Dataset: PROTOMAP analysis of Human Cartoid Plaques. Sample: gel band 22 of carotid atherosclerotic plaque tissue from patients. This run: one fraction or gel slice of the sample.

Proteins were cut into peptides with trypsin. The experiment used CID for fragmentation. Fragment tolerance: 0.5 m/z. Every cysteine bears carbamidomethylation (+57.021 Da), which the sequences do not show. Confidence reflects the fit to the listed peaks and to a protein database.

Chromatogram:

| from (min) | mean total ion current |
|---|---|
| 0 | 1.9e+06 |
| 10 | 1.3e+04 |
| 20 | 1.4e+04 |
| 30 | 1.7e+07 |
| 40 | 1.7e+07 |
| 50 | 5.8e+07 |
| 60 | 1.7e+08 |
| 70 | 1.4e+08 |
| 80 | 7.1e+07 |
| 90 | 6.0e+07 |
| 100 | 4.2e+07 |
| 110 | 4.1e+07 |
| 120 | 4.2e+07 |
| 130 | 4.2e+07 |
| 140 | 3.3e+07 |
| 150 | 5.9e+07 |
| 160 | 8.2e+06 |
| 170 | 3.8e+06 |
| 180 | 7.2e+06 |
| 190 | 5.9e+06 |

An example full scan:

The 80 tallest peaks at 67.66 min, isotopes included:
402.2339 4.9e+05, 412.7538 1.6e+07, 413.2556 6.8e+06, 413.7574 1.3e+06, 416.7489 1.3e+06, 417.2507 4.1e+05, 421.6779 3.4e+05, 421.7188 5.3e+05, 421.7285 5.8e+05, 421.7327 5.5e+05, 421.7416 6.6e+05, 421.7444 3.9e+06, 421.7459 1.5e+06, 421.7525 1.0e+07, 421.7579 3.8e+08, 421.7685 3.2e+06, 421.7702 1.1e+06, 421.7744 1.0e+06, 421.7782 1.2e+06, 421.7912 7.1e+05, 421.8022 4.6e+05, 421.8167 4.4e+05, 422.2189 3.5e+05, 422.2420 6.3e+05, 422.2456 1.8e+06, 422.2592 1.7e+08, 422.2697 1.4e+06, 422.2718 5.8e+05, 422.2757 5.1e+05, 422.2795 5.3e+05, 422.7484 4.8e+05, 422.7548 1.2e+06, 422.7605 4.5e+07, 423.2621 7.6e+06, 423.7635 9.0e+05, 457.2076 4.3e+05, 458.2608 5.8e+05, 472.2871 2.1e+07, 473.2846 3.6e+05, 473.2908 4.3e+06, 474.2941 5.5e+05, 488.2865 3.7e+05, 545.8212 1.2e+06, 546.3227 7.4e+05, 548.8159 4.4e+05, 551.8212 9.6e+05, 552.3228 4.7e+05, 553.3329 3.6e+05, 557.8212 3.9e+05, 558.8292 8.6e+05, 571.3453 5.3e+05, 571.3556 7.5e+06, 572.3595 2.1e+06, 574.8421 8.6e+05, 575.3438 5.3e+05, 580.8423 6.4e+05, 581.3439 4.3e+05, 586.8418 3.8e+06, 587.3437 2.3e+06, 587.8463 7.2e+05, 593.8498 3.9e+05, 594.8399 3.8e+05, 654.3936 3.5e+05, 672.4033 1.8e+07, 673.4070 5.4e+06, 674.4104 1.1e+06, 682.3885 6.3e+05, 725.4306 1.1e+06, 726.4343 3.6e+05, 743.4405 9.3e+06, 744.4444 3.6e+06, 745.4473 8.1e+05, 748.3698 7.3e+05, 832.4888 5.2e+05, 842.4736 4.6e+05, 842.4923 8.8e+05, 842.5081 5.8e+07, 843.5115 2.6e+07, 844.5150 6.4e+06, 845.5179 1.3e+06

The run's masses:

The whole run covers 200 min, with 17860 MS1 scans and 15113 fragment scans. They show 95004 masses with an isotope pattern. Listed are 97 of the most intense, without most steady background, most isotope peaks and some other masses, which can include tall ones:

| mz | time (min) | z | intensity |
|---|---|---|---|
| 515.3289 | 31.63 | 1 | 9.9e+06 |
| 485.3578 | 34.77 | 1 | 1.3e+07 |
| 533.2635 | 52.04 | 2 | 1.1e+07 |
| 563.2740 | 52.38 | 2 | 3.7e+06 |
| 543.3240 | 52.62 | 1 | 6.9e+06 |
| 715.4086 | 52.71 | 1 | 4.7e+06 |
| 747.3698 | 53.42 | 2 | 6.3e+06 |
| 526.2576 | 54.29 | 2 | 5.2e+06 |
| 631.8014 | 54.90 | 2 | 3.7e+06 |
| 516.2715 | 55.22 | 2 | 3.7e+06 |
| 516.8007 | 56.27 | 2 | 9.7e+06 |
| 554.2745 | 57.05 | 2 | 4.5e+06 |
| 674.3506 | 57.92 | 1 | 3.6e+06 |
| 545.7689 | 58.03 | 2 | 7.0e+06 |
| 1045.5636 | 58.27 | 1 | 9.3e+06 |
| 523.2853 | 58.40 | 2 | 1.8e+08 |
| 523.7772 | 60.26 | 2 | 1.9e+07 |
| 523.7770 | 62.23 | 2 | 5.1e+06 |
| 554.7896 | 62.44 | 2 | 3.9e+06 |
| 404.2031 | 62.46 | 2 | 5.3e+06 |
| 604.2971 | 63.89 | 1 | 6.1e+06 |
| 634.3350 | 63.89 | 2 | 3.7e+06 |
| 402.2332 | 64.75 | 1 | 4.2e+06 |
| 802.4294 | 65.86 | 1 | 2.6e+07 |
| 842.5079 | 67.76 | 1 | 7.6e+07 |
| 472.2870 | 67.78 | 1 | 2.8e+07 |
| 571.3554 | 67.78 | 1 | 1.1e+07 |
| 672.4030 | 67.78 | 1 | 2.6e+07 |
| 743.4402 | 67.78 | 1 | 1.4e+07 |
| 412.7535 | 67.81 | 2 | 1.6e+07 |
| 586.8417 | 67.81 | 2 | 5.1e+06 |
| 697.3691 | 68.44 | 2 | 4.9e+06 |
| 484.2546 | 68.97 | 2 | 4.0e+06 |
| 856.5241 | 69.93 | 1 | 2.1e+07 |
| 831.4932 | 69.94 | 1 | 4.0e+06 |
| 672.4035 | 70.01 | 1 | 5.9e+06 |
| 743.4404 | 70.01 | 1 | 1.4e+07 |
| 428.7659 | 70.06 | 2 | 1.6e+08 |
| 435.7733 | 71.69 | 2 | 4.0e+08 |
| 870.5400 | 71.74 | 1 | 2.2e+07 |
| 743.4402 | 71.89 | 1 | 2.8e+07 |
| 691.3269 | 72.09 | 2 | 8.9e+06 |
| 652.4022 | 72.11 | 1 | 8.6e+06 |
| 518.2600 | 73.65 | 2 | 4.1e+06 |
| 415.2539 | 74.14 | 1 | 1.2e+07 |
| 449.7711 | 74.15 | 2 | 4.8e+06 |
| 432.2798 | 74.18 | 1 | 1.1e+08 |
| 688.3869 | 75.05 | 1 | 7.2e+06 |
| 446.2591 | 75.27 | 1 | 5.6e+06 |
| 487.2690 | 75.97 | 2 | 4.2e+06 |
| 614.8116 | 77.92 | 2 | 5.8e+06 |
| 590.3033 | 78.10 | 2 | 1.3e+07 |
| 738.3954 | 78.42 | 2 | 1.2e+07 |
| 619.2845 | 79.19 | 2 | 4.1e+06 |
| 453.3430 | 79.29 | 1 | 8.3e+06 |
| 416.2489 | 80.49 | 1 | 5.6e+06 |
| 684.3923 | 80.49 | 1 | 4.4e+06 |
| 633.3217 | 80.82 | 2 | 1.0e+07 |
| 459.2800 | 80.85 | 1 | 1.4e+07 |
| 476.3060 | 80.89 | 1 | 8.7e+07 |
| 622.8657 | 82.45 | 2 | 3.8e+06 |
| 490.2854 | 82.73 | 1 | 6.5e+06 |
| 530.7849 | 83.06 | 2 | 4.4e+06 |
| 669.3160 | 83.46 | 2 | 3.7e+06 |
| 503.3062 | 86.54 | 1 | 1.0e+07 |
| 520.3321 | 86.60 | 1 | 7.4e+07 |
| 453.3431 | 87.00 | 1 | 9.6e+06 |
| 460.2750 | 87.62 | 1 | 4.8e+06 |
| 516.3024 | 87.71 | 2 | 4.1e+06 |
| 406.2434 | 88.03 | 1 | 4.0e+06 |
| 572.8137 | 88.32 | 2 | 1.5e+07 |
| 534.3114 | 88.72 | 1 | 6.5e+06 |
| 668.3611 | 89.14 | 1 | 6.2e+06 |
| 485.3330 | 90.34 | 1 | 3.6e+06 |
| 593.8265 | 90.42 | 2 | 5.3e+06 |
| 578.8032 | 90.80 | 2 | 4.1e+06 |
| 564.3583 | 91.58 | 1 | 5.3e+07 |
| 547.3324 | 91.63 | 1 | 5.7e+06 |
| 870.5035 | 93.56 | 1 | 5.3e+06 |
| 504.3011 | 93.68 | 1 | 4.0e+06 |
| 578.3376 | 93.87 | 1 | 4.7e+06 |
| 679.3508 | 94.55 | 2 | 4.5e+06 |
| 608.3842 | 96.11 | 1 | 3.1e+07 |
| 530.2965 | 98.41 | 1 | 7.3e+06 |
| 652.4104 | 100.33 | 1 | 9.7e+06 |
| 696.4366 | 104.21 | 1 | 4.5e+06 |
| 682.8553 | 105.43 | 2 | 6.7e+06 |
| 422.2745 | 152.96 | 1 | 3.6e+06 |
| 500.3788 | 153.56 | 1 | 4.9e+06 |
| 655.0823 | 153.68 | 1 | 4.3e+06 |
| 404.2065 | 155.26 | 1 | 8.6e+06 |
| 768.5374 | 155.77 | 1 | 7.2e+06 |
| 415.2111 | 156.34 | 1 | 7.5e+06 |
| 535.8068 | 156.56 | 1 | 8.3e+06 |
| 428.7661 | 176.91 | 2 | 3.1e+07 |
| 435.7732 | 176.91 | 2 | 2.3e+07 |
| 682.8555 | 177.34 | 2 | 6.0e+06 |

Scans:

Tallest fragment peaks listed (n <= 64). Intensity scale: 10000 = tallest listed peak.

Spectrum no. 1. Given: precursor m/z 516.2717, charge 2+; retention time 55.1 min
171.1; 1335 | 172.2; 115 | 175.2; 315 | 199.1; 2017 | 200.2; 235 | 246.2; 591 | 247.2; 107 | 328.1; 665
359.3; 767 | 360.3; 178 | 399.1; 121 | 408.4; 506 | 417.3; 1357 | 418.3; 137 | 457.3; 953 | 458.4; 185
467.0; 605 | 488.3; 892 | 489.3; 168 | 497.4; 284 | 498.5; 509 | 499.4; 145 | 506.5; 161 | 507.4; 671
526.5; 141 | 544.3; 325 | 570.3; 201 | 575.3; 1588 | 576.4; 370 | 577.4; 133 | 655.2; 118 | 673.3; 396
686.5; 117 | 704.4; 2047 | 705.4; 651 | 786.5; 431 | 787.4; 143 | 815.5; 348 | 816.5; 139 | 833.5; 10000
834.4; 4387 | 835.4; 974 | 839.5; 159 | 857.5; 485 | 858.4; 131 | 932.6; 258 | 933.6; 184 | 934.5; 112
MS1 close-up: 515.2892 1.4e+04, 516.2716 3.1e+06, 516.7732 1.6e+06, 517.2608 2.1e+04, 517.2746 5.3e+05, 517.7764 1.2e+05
Possible peptides: {"VVEESELAR": 0.99}
Ion assignments:
171.1; 1335 a2 | 172.2; 115 unknown | 175.2; 315 y1 | 199.1; 2017 b2 | 200.2; 235 unknown | 246.2; 591 y2 | 247.2; 107 unknown | 328.1; 665 b3
359.3; 767 y3 | 360.3; 178 y3 isotope | 399.1; 121 unknown | 408.4; 506 y7-H2O++ | 417.3; 1357 y7++ | 418.3; 137 unknown | 457.3; 953 b4 | 458.4; 185 b4 isotope
467.0; 605 unknown | 488.3; 892 y4 | 489.3; 168 y4 isotope | 497.4; 284 unknown | 498.5; 509 unknown | 499.4; 145 unknown | 506.5; 161 unknown | 507.4; 671 precursor-H2O++
526.5; 141 unknown | 544.3; 325 b5 | 570.3; 201 unknown | 575.3; 1588 y5 | 576.4; 370 y5 isotope | 577.4; 133 unknown | 655.2; 118 unknown | 673.3; 396 b6
686.5; 117 unknown | 704.4; 2047 y6 | 705.4; 651 y6 isotope | 786.5; 431 b7 | 787.4; 143 b7 isotope | 815.5; 348 y7-H2O | 816.5; 139 y7-H2O isotope | 833.5; 10000 y7
834.4; 4387 y7 isotope | 835.4; 974 unknown | 839.5; 159 unknown | 857.5; 485 b8 | 858.4; 131 b8 isotope | 932.6; 258 y8 | 933.6; 184 y8 isotope | 934.5; 112 unknown

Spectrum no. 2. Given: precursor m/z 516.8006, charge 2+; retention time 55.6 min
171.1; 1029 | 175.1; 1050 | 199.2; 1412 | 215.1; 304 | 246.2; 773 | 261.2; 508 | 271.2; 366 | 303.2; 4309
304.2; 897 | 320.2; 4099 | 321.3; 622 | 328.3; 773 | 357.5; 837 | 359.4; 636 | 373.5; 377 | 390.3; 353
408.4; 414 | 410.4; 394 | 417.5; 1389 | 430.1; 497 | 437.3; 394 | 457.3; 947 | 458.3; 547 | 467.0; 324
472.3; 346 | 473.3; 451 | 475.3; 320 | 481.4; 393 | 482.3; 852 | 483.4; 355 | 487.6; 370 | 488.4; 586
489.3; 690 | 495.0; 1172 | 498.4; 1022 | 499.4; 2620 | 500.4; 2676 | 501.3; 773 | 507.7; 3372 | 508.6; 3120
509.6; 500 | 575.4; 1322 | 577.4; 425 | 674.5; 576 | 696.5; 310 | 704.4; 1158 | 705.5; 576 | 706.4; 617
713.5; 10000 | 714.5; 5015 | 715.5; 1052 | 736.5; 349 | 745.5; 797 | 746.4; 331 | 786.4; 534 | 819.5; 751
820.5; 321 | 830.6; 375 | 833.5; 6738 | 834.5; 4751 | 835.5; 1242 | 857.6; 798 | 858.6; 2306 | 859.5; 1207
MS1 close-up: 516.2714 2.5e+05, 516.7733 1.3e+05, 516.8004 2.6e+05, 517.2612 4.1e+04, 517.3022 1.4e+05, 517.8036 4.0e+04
Possible peptides: {"YRPGTVALR": 0.98}
Ion assignments:
171.1; 1029 unknown | 175.1; 1050 y1 | 199.2; 1412 unknown | 215.1; 304 unknown | 246.2; 773 unknown | 261.2; 508 unknown | 271.2; 366 unknown | 303.2; 4309 b2-NH3
304.2; 897 unknown | 320.2; 4099 b2 | 321.3; 622 unknown | 328.3; 773 unknown | 357.5; 837 y7++ | 359.4; 636 y3 | 373.5; 377 unknown | 390.3; 353 unknown
408.4; 414 unknown | 410.4; 394 unknown | 417.5; 1389 unknown | 430.1; 497 unknown | 437.3; 394 unknown | 457.3; 947 b4-NH3 | 458.3; 547 unknown | 467.0; 324 unknown
472.3; 346 unknown | 473.3; 451 unknown | 475.3; 320 unknown | 481.4; 393 unknown | 482.3; 852 unknown | 483.4; 355 unknown | 487.6; 370 unknown | 488.4; 586 unknown
489.3; 690 unknown | 495.0; 1172 unknown | 498.4; 1022 unknown | 499.4; 2620 unknown | 500.4; 2676 unknown | 501.3; 773 unknown | 507.7; 3372 precursor-H2O++ | 508.6; 3120 unknown
509.6; 500 unknown | 575.4; 1322 b5 | 577.4; 425 unknown | 674.5; 576 b6 | 696.5; 310 y7-NH3 | 704.4; 1158 unknown | 705.5; 576 unknown | 706.4; 617 unknown
713.5; 10000 y7 | 714.5; 5015 y7 isotope | 715.5; 1052 unknown | 736.5; 349 unknown | 745.5; 797 b7 | 746.4; 331 b7 isotope | 786.4; 534 unknown | 819.5; 751 unknown
820.5; 321 unknown | 830.6; 375 a8 | 833.5; 6738 unknown | 834.5; 4751 unknown | 835.5; 1242 unknown | 857.6; 798 unknown | 858.6; 2306 b8 | 859.5; 1207 b8 isotope

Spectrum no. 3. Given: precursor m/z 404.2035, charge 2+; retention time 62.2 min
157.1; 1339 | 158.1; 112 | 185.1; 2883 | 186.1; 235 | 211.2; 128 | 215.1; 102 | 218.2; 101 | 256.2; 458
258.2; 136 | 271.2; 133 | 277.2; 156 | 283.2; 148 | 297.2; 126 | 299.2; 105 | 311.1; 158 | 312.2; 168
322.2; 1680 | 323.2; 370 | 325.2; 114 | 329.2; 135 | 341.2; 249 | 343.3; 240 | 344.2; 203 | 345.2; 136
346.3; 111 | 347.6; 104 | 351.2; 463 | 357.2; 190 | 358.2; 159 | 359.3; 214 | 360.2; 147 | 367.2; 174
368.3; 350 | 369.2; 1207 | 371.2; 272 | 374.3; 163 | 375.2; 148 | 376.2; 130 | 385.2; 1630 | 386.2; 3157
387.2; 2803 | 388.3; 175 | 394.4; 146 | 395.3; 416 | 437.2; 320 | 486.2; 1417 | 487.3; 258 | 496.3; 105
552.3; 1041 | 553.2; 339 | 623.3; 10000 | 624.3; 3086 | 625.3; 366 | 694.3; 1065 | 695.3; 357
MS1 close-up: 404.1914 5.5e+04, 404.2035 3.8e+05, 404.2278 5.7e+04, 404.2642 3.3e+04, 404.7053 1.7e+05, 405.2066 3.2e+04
Possible peptides: {"LAADDFR": 0.99}
Ion assignments:
157.1; 1339 y1-H2O or a2 | 158.1; 112 unknown | 185.1; 2883 b2 | 186.1; 235 unknown | 211.2; 128 unknown | 215.1; 102 unknown | 218.2; 101 unknown | 256.2; 458 b3
258.2; 136 unknown | 271.2; 133 unknown | 277.2; 156 unknown | 283.2; 148 unknown | 297.2; 126 unknown | 299.2; 105 unknown | 311.1; 158 unknown | 312.2; 168 unknown
322.2; 1680 y2 | 323.2; 370 unknown | 325.2; 114 unknown | 329.2; 135 unknown | 341.2; 249 unknown | 343.3; 240 a4 | 344.2; 203 unknown | 345.2; 136 unknown
346.3; 111 unknown | 347.6; 104 unknown | 351.2; 463 unknown | 357.2; 190 unknown | 358.2; 159 unknown | 359.3; 214 unknown | 360.2; 147 unknown | 367.2; 174 unknown
368.3; 350 unknown | 369.2; 1207 unknown | 371.2; 272 b4 | 374.3; 163 unknown | 375.2; 148 unknown | 376.2; 130 unknown | 385.2; 1630 unknown | 386.2; 3157 unknown
387.2; 2803 unknown | 388.3; 175 unknown | 394.4; 146 unknown | 395.3; 416 precursor-H2O++ | 437.2; 320 y3 | 486.2; 1417 b5 | 487.3; 258 b5 isotope | 496.3; 105 unknown
552.3; 1041 y4 | 553.2; 339 y4 isotope | 623.3; 10000 y5 | 624.3; 3086 y5 isotope | 625.3; 366 unknown | 694.3; 1065 y6 | 695.3; 357 y6 isotope

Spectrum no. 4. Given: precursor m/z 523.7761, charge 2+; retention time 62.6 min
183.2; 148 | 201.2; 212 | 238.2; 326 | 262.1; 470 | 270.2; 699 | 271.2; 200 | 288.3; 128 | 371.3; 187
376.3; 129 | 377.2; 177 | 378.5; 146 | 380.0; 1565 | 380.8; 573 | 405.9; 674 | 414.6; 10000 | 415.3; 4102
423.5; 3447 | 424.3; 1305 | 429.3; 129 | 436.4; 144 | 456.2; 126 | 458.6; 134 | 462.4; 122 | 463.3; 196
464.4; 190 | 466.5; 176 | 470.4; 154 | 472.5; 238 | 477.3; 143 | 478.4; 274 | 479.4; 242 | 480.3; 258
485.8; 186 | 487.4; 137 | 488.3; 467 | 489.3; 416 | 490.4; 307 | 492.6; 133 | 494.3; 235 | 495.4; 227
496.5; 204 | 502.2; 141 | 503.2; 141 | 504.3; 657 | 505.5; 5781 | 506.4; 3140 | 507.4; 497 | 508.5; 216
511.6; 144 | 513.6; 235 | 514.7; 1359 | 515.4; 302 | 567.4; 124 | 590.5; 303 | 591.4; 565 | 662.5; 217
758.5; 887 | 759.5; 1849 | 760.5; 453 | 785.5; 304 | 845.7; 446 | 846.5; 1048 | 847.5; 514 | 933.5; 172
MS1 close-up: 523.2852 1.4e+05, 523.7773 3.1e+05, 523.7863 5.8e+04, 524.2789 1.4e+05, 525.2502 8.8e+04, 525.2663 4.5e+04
Possible peptides: {"LSSPATLN(deam)SR": 0.95}
Ion assignments:
183.2; 148 unknown | 201.2; 212 b2 | 238.2; 326 unknown | 262.1; 470 y2 | 270.2; 699 b3-H2O | 271.2; 200 unknown | 288.3; 128 unknown | 371.3; 187 unknown
376.3; 129 unknown | 377.2; 177 unknown | 378.5; 146 unknown | 380.0; 1565 unknown | 380.8; 573 unknown | 405.9; 674 unknown | 414.6; 10000 unknown | 415.3; 4102 unknown
423.5; 3447 y8++ | 424.3; 1305 unknown | 429.3; 129 unknown | 436.4; 144 unknown | 456.2; 126 unknown | 458.6; 134 unknown | 462.4; 122 unknown | 463.3; 196 unknown
464.4; 190 unknown | 466.5; 176 unknown | 470.4; 154 unknown | 472.5; 238 unknown | 477.3; 143 unknown | 478.4; 274 unknown | 479.4; 242 unknown | 480.3; 258 unknown
485.8; 186 unknown | 487.4; 137 unknown | 488.3; 467 unknown | 489.3; 416 unknown | 490.4; 307 y4 | 492.6; 133 unknown | 494.3; 235 unknown | 495.4; 227 unknown
496.5; 204 unknown | 502.2; 141 unknown | 503.2; 141 unknown | 504.3; 657 unknown | 505.5; 5781 unknown | 506.4; 3140 unknown | 507.4; 497 unknown | 508.5; 216 unknown
511.6; 144 unknown | 513.6; 235 unknown | 514.7; 1359 precursor-H2O++ | 515.4; 302 unknown | 567.4; 124 unknown | 590.5; 303 unknown | 591.4; 565 y5 | 662.5; 217 y6
758.5; 887 unknown | 759.5; 1849 y7 | 760.5; 453 y7 isotope | 785.5; 304 b8 | 845.7; 446 unknown | 846.5; 1048 y8 | 847.5; 514 y8 isotope | 933.5; 172 unknown

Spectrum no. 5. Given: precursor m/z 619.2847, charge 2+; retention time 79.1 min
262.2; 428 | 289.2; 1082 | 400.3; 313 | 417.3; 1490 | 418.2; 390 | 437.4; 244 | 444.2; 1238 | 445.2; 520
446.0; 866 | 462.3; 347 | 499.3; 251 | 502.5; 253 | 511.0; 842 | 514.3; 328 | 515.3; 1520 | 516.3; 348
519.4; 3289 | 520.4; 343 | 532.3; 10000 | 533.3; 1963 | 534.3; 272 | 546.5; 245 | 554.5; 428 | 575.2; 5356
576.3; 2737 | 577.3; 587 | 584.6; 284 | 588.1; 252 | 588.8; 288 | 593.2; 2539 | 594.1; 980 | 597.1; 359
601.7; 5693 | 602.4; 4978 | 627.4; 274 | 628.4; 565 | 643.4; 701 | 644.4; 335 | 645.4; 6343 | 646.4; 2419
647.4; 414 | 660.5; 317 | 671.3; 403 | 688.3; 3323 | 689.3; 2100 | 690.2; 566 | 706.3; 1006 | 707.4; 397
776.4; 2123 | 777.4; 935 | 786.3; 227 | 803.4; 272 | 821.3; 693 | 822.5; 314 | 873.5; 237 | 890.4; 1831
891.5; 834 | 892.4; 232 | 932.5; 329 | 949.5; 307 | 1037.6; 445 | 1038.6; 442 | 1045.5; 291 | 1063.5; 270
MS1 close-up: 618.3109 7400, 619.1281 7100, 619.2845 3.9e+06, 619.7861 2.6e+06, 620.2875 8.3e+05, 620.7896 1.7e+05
Possible peptides: {"EAFNMIDQNR": 0.99}
Ion assignments:
262.2; 428 unknown | 289.2; 1082 y2 | 400.3; 313 y3-NH3 | 417.3; 1490 y3 | 418.2; 390 y3 isotope | 437.4; 244 unknown | 444.2; 1238 b4-H2O | 445.2; 520 unknown
446.0; 866 y7++ | 462.3; 347 b4 | 499.3; 251 unknown | 502.5; 253 unknown | 511.0; 842 unknown | 514.3; 328 y4-H2O | 515.3; 1520 y4-NH3 | 516.3; 348 y4-NH3 isotope
519.4; 3289 y8++ | 520.4; 343 unknown | 532.3; 10000 y4 | 533.3; 1963 y4 isotope | 534.3; 272 unknown | 546.5; 245 unknown | 554.5; 428 unknown | 575.2; 5356 b5-H2O
576.3; 2737 unknown | 577.3; 587 unknown | 584.6; 284 unknown | 588.1; 252 unknown | 588.8; 288 unknown | 593.2; 2539 b5 | 594.1; 980 b5 isotope | 597.1; 359 unknown
601.7; 5693 unknown | 602.4; 4978 unknown | 627.4; 274 y5-H2O | 628.4; 565 unknown | 643.4; 701 unknown | 644.4; 335 unknown | 645.4; 6343 y5 | 646.4; 2419 y5 isotope
647.4; 414 unknown | 660.5; 317 unknown | 671.3; 403 unknown | 688.3; 3323 b6-H2O | 689.3; 2100 unknown | 690.2; 566 unknown | 706.3; 1006 b6 | 707.4; 397 b6 isotope
776.4; 2123 y6 | 777.4; 935 y6 isotope | 786.3; 227 unknown | 803.4; 272 b7-H2O | 821.3; 693 b7 | 822.5; 314 unknown | 873.5; 237 unknown | 890.4; 1831 y7
891.5; 834 y7 isotope | 892.4; 232 unknown | 932.5; 329 unknown | 949.5; 307 b8 | 1037.6; 445 y8 | 1038.6; 442 unknown | 1045.5; 291 b9-H2O | 1063.5; 270 b9

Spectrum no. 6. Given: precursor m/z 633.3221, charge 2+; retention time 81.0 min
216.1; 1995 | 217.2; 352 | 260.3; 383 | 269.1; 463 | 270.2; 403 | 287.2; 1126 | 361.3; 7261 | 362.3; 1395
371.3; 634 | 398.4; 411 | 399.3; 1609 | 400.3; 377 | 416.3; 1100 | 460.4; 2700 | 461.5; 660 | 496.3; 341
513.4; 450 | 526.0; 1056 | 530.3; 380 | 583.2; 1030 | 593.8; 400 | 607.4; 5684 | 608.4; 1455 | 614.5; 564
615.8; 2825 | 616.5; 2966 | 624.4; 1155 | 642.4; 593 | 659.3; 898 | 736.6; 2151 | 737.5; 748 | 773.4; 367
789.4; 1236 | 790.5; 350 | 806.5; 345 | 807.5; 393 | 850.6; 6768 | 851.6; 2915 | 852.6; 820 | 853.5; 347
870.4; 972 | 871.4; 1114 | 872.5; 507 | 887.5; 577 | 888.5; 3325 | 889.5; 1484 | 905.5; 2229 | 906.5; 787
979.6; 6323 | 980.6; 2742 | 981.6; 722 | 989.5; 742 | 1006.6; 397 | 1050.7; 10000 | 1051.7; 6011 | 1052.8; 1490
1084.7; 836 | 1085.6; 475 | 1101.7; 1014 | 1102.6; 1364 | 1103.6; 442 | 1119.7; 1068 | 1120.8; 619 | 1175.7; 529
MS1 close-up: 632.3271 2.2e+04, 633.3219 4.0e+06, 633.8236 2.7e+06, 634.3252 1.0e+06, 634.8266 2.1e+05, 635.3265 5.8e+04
Possible peptides: {"TNAENEFVTIK": 0.99}
Ion assignments:
216.1; 1995 b2 | 217.2; 352 unknown | 260.3; 383 y2 | 269.1; 463 b3-H2O | 270.2; 403 unknown | 287.2; 1126 b3 | 361.3; 7261 y3 | 362.3; 1395 y3 isotope
371.3; 634 unknown | 398.4; 411 b4-H2O | 399.3; 1609 b4-NH3 | 400.3; 377 b4-NH3 isotope | 416.3; 1100 b4 | 460.4; 2700 y4 | 461.5; 660 y4 isotope | 496.3; 341 unknown
513.4; 450 b5-NH3 | 526.0; 1056 y9++ | 530.3; 380 b5 | 583.2; 1030 y10++ | 593.8; 400 unknown | 607.4; 5684 y5 | 608.4; 1455 y5 isotope | 614.5; 564 unknown
615.8; 2825 unknown | 616.5; 2966 unknown | 624.4; 1155 precursor-H2O++ | 642.4; 593 b6-NH3 | 659.3; 898 b6 | 736.6; 2151 y6 | 737.5; 748 y6 isotope | 773.4; 367 unknown
789.4; 1236 b7-NH3 | 790.5; 350 b7-NH3 isotope | 806.5; 345 b7 | 807.5; 393 unknown | 850.6; 6768 y7 | 851.6; 2915 y7 isotope | 852.6; 820 unknown | 853.5; 347 unknown
870.4; 972 unknown | 871.4; 1114 unknown | 872.5; 507 unknown | 887.5; 577 b8-H2O | 888.5; 3325 b8-NH3 | 889.5; 1484 b8-NH3 isotope | 905.5; 2229 b8 | 906.5; 787 b8 isotope
979.6; 6323 y8 | 980.6; 2742 y8 isotope | 981.6; 722 unknown | 989.5; 742 b9-NH3 | 1006.6; 397 b9 | 1050.7; 10000 y9 | 1051.7; 6011 y9 isotope | 1052.8; 1490 unknown
1084.7; 836 unknown | 1085.6; 475 unknown | 1101.7; 1014 b10-H2O | 1102.6; 1364 b10-NH3 | 1103.6; 442 b10-NH3 isotope | 1119.7; 1068 b10 | 1120.8; 619 b10 isotope | 1175.7; 529 unknown

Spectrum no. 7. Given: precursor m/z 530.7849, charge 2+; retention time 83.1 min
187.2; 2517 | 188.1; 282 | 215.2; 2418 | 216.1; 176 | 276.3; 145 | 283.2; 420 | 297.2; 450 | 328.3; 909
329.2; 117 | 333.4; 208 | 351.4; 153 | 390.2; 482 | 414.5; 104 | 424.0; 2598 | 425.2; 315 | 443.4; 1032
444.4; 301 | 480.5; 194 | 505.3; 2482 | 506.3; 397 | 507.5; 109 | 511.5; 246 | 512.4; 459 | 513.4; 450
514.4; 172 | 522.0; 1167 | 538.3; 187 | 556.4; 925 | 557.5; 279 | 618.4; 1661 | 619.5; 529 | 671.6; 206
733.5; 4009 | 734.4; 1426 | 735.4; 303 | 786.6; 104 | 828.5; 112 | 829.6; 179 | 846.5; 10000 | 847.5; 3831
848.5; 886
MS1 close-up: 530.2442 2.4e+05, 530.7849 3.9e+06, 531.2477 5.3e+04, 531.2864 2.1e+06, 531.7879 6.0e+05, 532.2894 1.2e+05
Possible peptides: {"TLLDIDNTR": 0.99}
Ion assignments:
187.2; 2517 a2 | 188.1; 282 unknown | 215.2; 2418 b2 | 216.1; 176 unknown | 276.3; 145 y2 | 283.2; 420 unknown | 297.2; 450 unknown | 328.3; 909 b3
329.2; 117 unknown | 333.4; 208 unknown | 351.4; 153 unknown | 390.2; 482 y3 | 414.5; 104 unknown | 424.0; 2598 y7++ | 425.2; 315 unknown | 443.4; 1032 b4
444.4; 301 b4 isotope | 480.5; 194 unknown | 505.3; 2482 y4 | 506.3; 397 y4 isotope | 507.5; 109 unknown | 511.5; 246 unknown | 512.4; 459 unknown | 513.4; 450 unknown
514.4; 172 unknown | 522.0; 1167 precursor-H2O++ | 538.3; 187 unknown | 556.4; 925 b5 | 557.5; 279 b5 isotope | 618.4; 1661 y5 | 619.5; 529 y5 isotope | 671.6; 206 b6
733.5; 4009 y6 | 734.4; 1426 y6 isotope | 735.4; 303 unknown | 786.6; 104 unknown | 828.5; 112 y7-H2O | 829.6; 179 unknown | 846.5; 10000 y7 | 847.5; 3831 y7 isotope
848.5; 886 unknown

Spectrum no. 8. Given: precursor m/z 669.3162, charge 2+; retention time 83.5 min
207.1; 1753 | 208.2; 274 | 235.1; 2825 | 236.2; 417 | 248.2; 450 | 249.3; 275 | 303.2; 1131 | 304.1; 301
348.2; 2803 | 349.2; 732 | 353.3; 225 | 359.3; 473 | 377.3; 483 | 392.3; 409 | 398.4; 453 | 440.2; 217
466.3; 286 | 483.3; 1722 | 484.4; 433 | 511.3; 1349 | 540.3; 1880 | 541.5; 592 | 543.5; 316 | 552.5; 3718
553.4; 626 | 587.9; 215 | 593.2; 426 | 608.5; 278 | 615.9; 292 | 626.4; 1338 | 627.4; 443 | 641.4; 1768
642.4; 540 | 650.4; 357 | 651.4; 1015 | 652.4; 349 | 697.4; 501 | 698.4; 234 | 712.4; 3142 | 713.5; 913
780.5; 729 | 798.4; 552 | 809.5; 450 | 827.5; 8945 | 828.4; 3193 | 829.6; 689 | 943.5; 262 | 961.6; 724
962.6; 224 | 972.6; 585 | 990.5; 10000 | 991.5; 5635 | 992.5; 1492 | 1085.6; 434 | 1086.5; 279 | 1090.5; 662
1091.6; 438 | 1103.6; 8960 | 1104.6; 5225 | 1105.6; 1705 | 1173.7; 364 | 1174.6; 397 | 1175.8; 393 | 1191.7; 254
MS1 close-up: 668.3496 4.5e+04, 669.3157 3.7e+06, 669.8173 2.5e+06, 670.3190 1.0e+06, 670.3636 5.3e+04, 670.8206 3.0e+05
Possible peptides: {"YALYDATYETK": 0.99}
Ion assignments:
207.1; 1753 a2 | 208.2; 274 unknown | 235.1; 2825 b2 | 236.2; 417 unknown | 248.2; 450 y2 | 249.3; 275 unknown | 303.2; 1131 unknown | 304.1; 301 unknown
348.2; 2803 b3 | 349.2; 732 unknown | 353.3; 225 unknown | 359.3; 473 y3-H2O | 377.3; 483 y3 | 392.3; 409 unknown | 398.4; 453 unknown | 440.2; 217 unknown
466.3; 286 unknown | 483.3; 1722 a4 | 484.4; 433 unknown | 511.3; 1349 b4 | 540.3; 1880 y4 | 541.5; 592 y4 isotope | 543.5; 316 unknown | 552.5; 3718 y9++
553.4; 626 unknown | 587.9; 215 y10++ | 593.2; 426 unknown | 608.5; 278 unknown | 615.9; 292 unknown | 626.4; 1338 b5 | 627.4; 443 b5 isotope | 641.4; 1768 y5
642.4; 540 y5 isotope | 650.4; 357 unknown | 651.4; 1015 unknown | 652.4; 349 unknown | 697.4; 501 b6 | 698.4; 234 b6 isotope | 712.4; 3142 y6 | 713.5; 913 y6 isotope
780.5; 729 b7-H2O | 798.4; 552 b7 | 809.5; 450 y7-H2O | 827.5; 8945 y7 | 828.4; 3193 y7 isotope | 829.6; 689 unknown | 943.5; 262 b8-H2O | 961.6; 724 b8
962.6; 224 b8 isotope | 972.6; 585 y8-H2O | 990.5; 10000 y8 | 991.5; 5635 y8 isotope | 992.5; 1492 unknown | 1085.6; 434 y9-H2O | 1086.5; 279 unknown | 1090.5; 662 b9
1091.6; 438 b9 isotope | 1103.6; 8960 y9 | 1104.6; 5225 y9 isotope | 1105.6; 1705 unknown | 1173.7; 364 b10-H2O | 1174.6; 397 y10 | 1175.8; 393 unknown | 1191.7; 254 b10

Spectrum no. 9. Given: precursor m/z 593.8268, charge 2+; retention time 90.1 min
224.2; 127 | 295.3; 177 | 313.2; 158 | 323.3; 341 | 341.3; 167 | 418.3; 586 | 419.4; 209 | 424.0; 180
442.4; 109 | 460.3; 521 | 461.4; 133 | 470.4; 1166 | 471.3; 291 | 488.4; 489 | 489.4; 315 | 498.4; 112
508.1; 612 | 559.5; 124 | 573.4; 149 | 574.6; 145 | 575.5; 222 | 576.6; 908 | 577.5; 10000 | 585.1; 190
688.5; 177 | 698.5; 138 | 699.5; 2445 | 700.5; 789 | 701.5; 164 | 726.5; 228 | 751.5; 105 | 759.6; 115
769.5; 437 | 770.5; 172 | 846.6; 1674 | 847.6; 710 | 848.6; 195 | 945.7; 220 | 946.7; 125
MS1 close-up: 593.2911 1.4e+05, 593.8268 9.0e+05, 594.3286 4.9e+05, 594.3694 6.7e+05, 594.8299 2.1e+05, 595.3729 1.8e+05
Possible peptides: {"GPSVFPLAPSSK": 0.99}
Ion assignments:
224.2; 127 unknown | 295.3; 177 unknown | 313.2; 158 unknown | 323.3; 341 b4-H2O | 341.3; 167 unknown | 418.3; 586 y4 | 419.4; 209 y4 isotope | 424.0; 180 unknown
442.4; 109 unknown | 460.3; 521 a5 | 461.4; 133 unknown | 470.4; 1166 b5-H2O | 471.3; 291 unknown | 488.4; 489 b5 | 489.4; 315 y5 | 498.4; 112 unknown
508.1; 612 unknown | 559.5; 124 unknown | 573.4; 149 unknown | 574.6; 145 unknown | 575.5; 222 unknown | 576.6; 908 unknown | 577.5; 10000 unknown | 585.1; 190 unknown
688.5; 177 unknown | 698.5; 138 b7 | 699.5; 2445 y7 | 700.5; 789 y7 isotope | 701.5; 164 unknown | 726.5; 228 unknown | 751.5; 105 unknown | 759.6; 115 unknown
769.5; 437 b8 | 770.5; 172 b8 isotope | 846.6; 1674 y8 | 847.6; 710 y8 isotope | 848.6; 195 unknown | 945.7; 220 y9 | 946.7; 125 y9 isotope

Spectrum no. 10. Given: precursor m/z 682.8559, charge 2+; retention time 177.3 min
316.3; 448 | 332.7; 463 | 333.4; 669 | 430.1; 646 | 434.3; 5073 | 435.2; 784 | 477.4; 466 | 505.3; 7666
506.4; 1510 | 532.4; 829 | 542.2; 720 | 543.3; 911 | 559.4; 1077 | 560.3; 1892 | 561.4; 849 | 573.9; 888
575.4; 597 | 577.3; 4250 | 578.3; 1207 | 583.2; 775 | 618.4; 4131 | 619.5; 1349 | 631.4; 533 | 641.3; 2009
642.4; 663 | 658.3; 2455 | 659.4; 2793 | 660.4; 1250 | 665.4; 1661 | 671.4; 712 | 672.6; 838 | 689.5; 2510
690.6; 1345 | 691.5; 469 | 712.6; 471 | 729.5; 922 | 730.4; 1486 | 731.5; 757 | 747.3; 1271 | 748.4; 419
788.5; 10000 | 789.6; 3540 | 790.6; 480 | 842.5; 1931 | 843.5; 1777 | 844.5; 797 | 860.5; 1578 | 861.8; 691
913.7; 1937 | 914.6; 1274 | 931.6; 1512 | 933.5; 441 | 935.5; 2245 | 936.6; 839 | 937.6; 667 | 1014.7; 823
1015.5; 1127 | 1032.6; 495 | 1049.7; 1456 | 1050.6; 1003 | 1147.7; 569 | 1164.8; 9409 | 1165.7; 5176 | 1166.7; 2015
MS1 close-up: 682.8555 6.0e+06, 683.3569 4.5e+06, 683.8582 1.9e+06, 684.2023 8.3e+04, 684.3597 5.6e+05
Possible peptides: {"TVDNFVALATGEK": 0.99}
Ion assignments:
316.3; 448 unknown | 332.7; 463 unknown | 333.4; 669 y3 | 430.1; 646 unknown | 434.3; 5073 y4 | 435.2; 784 y4 isotope | 477.4; 466 unknown | 505.3; 7666 y5
506.4; 1510 y5 isotope | 532.4; 829 unknown | 542.2; 720 unknown | 543.3; 911 unknown | 559.4; 1077 b5-H2O | 560.3; 1892 b5-NH3 | 561.4; 849 b5-NH3 isotope | 573.9; 888 unknown
575.4; 597 unknown | 577.3; 4250 b5 | 578.3; 1207 b5 isotope | 583.2; 775 unknown | 618.4; 4131 y6 | 619.5; 1349 y6 isotope | 631.4; 533 unknown | 641.3; 2009 unknown
642.4; 663 unknown | 658.3; 2455 b6-H2O | 659.4; 2793 b6-NH3 | 660.4; 1250 b6-NH3 isotope | 665.4; 1661 unknown | 671.4; 712 y7-H2O | 672.6; 838 unknown | 689.5; 2510 y7
690.6; 1345 y7 isotope | 691.5; 469 unknown | 712.6; 471 unknown | 729.5; 922 b7-H2O | 730.4; 1486 b7-NH3 | 731.5; 757 b7-NH3 isotope | 747.3; 1271 unknown | 748.4; 419 unknown
788.5; 10000 y8 | 789.6; 3540 y8 isotope | 790.6; 480 unknown | 842.5; 1931 b8-H2O | 843.5; 1777 unknown | 844.5; 797 unknown | 860.5; 1578 b8 | 861.8; 691 unknown
913.7; 1937 unknown | 914.6; 1274 unknown | 931.6; 1512 b9 | 933.5; 441 unknown | 935.5; 2245 y9 | 936.6; 839 y9 isotope | 937.6; 667 unknown | 1014.7; 823 b10-H2O
1015.5; 1127 b10-NH3 | 1032.6; 495 unknown | 1049.7; 1456 y10 | 1050.6; 1003 y10 isotope | 1147.7; 569 y11-NH3 | 1164.8; 9409 y11 | 1165.7; 5176 y11 isotope | 1166.7; 2015 unknown

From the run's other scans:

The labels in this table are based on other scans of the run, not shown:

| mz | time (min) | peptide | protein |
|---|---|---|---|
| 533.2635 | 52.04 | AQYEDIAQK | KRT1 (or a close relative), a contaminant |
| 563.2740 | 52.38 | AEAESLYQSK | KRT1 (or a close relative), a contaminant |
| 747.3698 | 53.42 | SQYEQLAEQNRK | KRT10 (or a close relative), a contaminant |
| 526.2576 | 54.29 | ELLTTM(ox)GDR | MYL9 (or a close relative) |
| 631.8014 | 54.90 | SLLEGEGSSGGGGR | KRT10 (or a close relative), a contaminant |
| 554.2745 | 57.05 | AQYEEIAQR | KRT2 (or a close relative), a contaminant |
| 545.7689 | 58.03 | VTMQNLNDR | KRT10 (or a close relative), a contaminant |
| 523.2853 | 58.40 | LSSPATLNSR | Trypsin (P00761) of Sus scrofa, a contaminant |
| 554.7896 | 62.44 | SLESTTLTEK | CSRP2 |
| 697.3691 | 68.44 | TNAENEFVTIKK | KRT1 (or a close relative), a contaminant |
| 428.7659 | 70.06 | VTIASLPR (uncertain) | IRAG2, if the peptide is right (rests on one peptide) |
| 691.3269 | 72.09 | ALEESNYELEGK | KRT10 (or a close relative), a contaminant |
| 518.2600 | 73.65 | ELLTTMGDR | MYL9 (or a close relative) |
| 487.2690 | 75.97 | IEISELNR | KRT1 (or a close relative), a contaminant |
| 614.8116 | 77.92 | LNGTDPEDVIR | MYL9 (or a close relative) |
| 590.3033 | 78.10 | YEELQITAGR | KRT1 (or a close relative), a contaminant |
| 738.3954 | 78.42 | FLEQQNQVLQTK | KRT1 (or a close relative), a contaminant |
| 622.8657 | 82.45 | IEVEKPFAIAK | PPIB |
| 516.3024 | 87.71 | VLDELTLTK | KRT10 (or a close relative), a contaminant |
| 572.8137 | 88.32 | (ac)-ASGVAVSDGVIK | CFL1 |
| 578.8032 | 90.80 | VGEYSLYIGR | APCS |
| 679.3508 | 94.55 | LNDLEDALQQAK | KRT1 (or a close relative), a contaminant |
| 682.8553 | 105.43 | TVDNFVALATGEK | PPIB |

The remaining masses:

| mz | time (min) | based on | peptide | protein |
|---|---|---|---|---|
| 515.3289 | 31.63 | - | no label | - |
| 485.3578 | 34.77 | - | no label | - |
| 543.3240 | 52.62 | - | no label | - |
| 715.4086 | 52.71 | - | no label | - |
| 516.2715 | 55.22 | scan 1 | VVEESELAR | C9 |
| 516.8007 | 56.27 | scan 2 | YRPGTVALR | H3-3A (or a close relative) |
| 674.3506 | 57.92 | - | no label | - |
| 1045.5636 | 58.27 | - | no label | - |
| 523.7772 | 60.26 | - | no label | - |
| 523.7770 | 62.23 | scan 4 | LSSPATLN(deam)SR | Trypsin (P00761) of Sus scrofa, a contaminant |
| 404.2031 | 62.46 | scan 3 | LAADDFR | KRT10 (or a close relative), a contaminant |
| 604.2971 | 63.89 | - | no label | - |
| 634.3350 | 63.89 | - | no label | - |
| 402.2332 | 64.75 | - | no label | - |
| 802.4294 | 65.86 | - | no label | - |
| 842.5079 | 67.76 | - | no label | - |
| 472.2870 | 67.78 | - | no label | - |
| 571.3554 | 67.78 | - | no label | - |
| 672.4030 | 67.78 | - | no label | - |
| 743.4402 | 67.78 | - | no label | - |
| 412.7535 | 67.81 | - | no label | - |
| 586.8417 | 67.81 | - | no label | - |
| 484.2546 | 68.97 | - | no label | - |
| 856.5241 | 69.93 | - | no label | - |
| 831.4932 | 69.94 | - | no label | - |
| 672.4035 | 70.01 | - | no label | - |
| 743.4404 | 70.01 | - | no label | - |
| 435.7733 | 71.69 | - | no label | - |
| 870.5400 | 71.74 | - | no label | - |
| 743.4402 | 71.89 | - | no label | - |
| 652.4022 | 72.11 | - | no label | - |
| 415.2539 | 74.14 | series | likely an ethoxylated polymer, one of a series 44.026 Da apart in neutral mass | - |
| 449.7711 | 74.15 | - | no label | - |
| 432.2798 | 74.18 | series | likely an ethoxylated polymer, one of a series 44.026 Da apart in neutral mass | - |
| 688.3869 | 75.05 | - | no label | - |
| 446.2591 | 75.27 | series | likely an ethoxylated polymer, one of a series 44.026 Da apart in neutral mass | - |
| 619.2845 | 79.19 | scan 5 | EAFNMIDQNR | MYL9 (or a close relative) |
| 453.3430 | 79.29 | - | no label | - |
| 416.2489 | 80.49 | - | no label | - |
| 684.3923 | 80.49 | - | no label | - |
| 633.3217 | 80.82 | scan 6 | TNAENEFVTIK | KRT1 (or a close relative), a contaminant |
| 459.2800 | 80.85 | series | likely an ethoxylated polymer, one of a series 44.026 Da apart in neutral mass | - |
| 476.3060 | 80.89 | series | likely an ethoxylated polymer, one of a series 44.026 Da apart in neutral mass | - |
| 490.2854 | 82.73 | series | likely an ethoxylated polymer, one of a series 44.026 Da apart in neutral mass | - |
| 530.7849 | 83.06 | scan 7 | TLLDIDNTR | KRT9 (or a close relative), a contaminant |
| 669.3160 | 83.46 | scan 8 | YALYDATYETK | CFL1 (or a close relative) |
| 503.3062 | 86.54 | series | likely an ethoxylated polymer, one of a series 44.026 Da apart in neutral mass | - |
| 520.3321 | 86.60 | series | likely an ethoxylated polymer, one of a series 44.026 Da apart in neutral mass | - |
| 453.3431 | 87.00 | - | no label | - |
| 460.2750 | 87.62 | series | likely an ethoxylated polymer, one of a series 44.026 Da apart in neutral mass | - |
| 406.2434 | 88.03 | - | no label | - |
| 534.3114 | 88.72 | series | likely an ethoxylated polymer, one of a series 44.026 Da apart in neutral mass | - |
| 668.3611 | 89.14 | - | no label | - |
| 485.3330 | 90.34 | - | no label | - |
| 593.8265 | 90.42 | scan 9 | GPSVFPLAPSSK | Immunoglobulin gamma-1 heavy chain (P0DOX5) (or a close relative) |
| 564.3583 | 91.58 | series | likely an ethoxylated polymer, one of a series 44.026 Da apart in neutral mass | - |
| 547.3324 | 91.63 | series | likely an ethoxylated polymer, one of a series 44.026 Da apart in neutral mass | - |
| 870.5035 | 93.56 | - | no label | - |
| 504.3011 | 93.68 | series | likely an ethoxylated polymer, one of a series 44.026 Da apart in neutral mass | - |
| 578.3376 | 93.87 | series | likely an ethoxylated polymer, one of a series 44.026 Da apart in neutral mass | - |
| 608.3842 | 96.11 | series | likely an ethoxylated polymer, one of a series 44.026 Da apart in neutral mass | - |
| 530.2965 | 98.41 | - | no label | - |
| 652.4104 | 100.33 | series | likely an ethoxylated polymer, one of a series 44.026 Da apart in neutral mass | - |
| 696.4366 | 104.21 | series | likely an ethoxylated polymer, one of a series 44.026 Da apart in neutral mass | - |
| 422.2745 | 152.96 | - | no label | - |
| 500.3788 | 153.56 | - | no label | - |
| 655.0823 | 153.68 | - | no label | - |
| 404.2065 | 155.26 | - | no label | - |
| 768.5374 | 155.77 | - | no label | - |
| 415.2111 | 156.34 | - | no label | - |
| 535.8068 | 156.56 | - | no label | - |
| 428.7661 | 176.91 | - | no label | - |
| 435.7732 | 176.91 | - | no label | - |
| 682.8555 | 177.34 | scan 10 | TVDNFVALATGEK | PPIB |

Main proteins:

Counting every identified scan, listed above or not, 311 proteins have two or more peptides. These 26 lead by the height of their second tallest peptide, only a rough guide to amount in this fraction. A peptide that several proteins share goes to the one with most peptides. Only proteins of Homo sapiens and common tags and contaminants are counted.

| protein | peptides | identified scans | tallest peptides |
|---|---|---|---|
| Trypsin (P00761, Sus scrofa), a common contaminant | 18 | 379 | 3.8e+08 1.8e+08 3.0e+06 |
| Keratin, type II cytoskeletal 1 (KRT1, P04264), a common contaminant | 49 | 264 | 1.3e+07 1.2e+07 1.2e+07 |
| Keratin, type I cytoskeletal 10 (KRT10, P13645), a common contaminant | 40 | 135 | 8.9e+06 7.0e+06 6.3e+06 |
| Myosin regulatory light polypeptide 9 (MYL9, P24844) | 9 | 53 | 5.8e+06 5.2e+06 4.1e+06 |
| Histone H3.3 (H3-3A, P84243) (or a close relative) | 5 | 15 | 9.7e+06 5.0e+06 2.2e+06 |
| Peptidyl-prolyl cis-trans isomerase B (PPIB, P23284) | 12 | 77 | 6.7e+06 3.8e+06 3.4e+06 |
| Cofilin-1 (CFL1, P23528) | 8 | 39 | 1.5e+07 3.7e+06 1.2e+06 |
| Serum amyloid P-component (APCS, P02743) | 11 | 42 | 4.1e+06 3.6e+06 2.0e+06 |
| Histone H2B type 1-D (H2BC5, P58876) (or a close relative) | 5 | 15 | 5.6e+06 3.3e+06 9.5e+05 |
| Keratin, type I cytoskeletal 9 (KRT9, P35527), a common contaminant | 22 | 102 | 4.4e+06 3.2e+06 3.0e+06 |
| Keratin, type II cytoskeletal 2 epidermal (KRT2, P35908), a common contaminant | 28 | 103 | 4.5e+06 3.1e+06 2.7e+06 |
| Dermatopontin (DPT, Q07507) | 7 | 20 | 1.2e+07 3.0e+06 1.5e+06 |
| Apolipoprotein A-I (APOA1, P02647) | 22 | 78 | 2.9e+06 2.7e+06 1.3e+06 |
| Hemoglobin subunit beta (HBB, P68871) | 10 | 38 | 2.6e+06 2.6e+06 2.0e+06 |
| Histone H4 (H4C1, P62805) | 6 | 35 | 3.3e+06 2.6e+06 1.7e+06 |
| Actin-related protein 2/3 complex subunit 4 (ARPC4, P59998) | 6 | 17 | 2.4e+06 2.3e+06 1.7e+06 |
| Cysteine and glycine-rich protein 2 (CSRP2, Q16527) | 12 | 44 | 3.9e+06 2.2e+06 1.2e+06 |
| Histone H2A type 1-B/E (H2AC4, P04908) (or a close relative) | 4 | 10 | 3.4e+06 2.0e+06 8.8e+04 |
| Small ribosomal subunit protein uS13 (RPS18, P62269) | 11 | 44 | 3.3e+06 1.7e+06 1.7e+06 |
| Transgelin (TAGLN, Q01995) | 14 | 68 | 2.0e+06 1.5e+06 1.2e+06 |
| Immunoglobulin gamma-1 heavy chain (P0DOX5) | 7 | 22 | 5.3e+06 1.5e+06 4.7e+05 |
| Small ribosomal subunit protein eS25 (RPS25, P62851) | 5 | 16 | 1.9e+06 1.5e+06 4.5e+05 |
| Large ribosomal subunit protein uL11 (RPL12, P30050) | 5 | 15 | 2.1e+06 1.5e+06 5.7e+05 |
| Keratin, type II cytoskeletal 5 (KRT5, P13647), a common contaminant | 24 | 59 | 1.3e+06 1.2e+06 6.8e+05 |
| Lysozyme C (LYZ, P61626) | 8 | 28 | 1.6e+06 1.2e+06 3.3e+05 |
| Apolipoprotein E (APOE, P02649) | 17 | 50 | 1.2e+06 1.1e+06 1.1e+06 |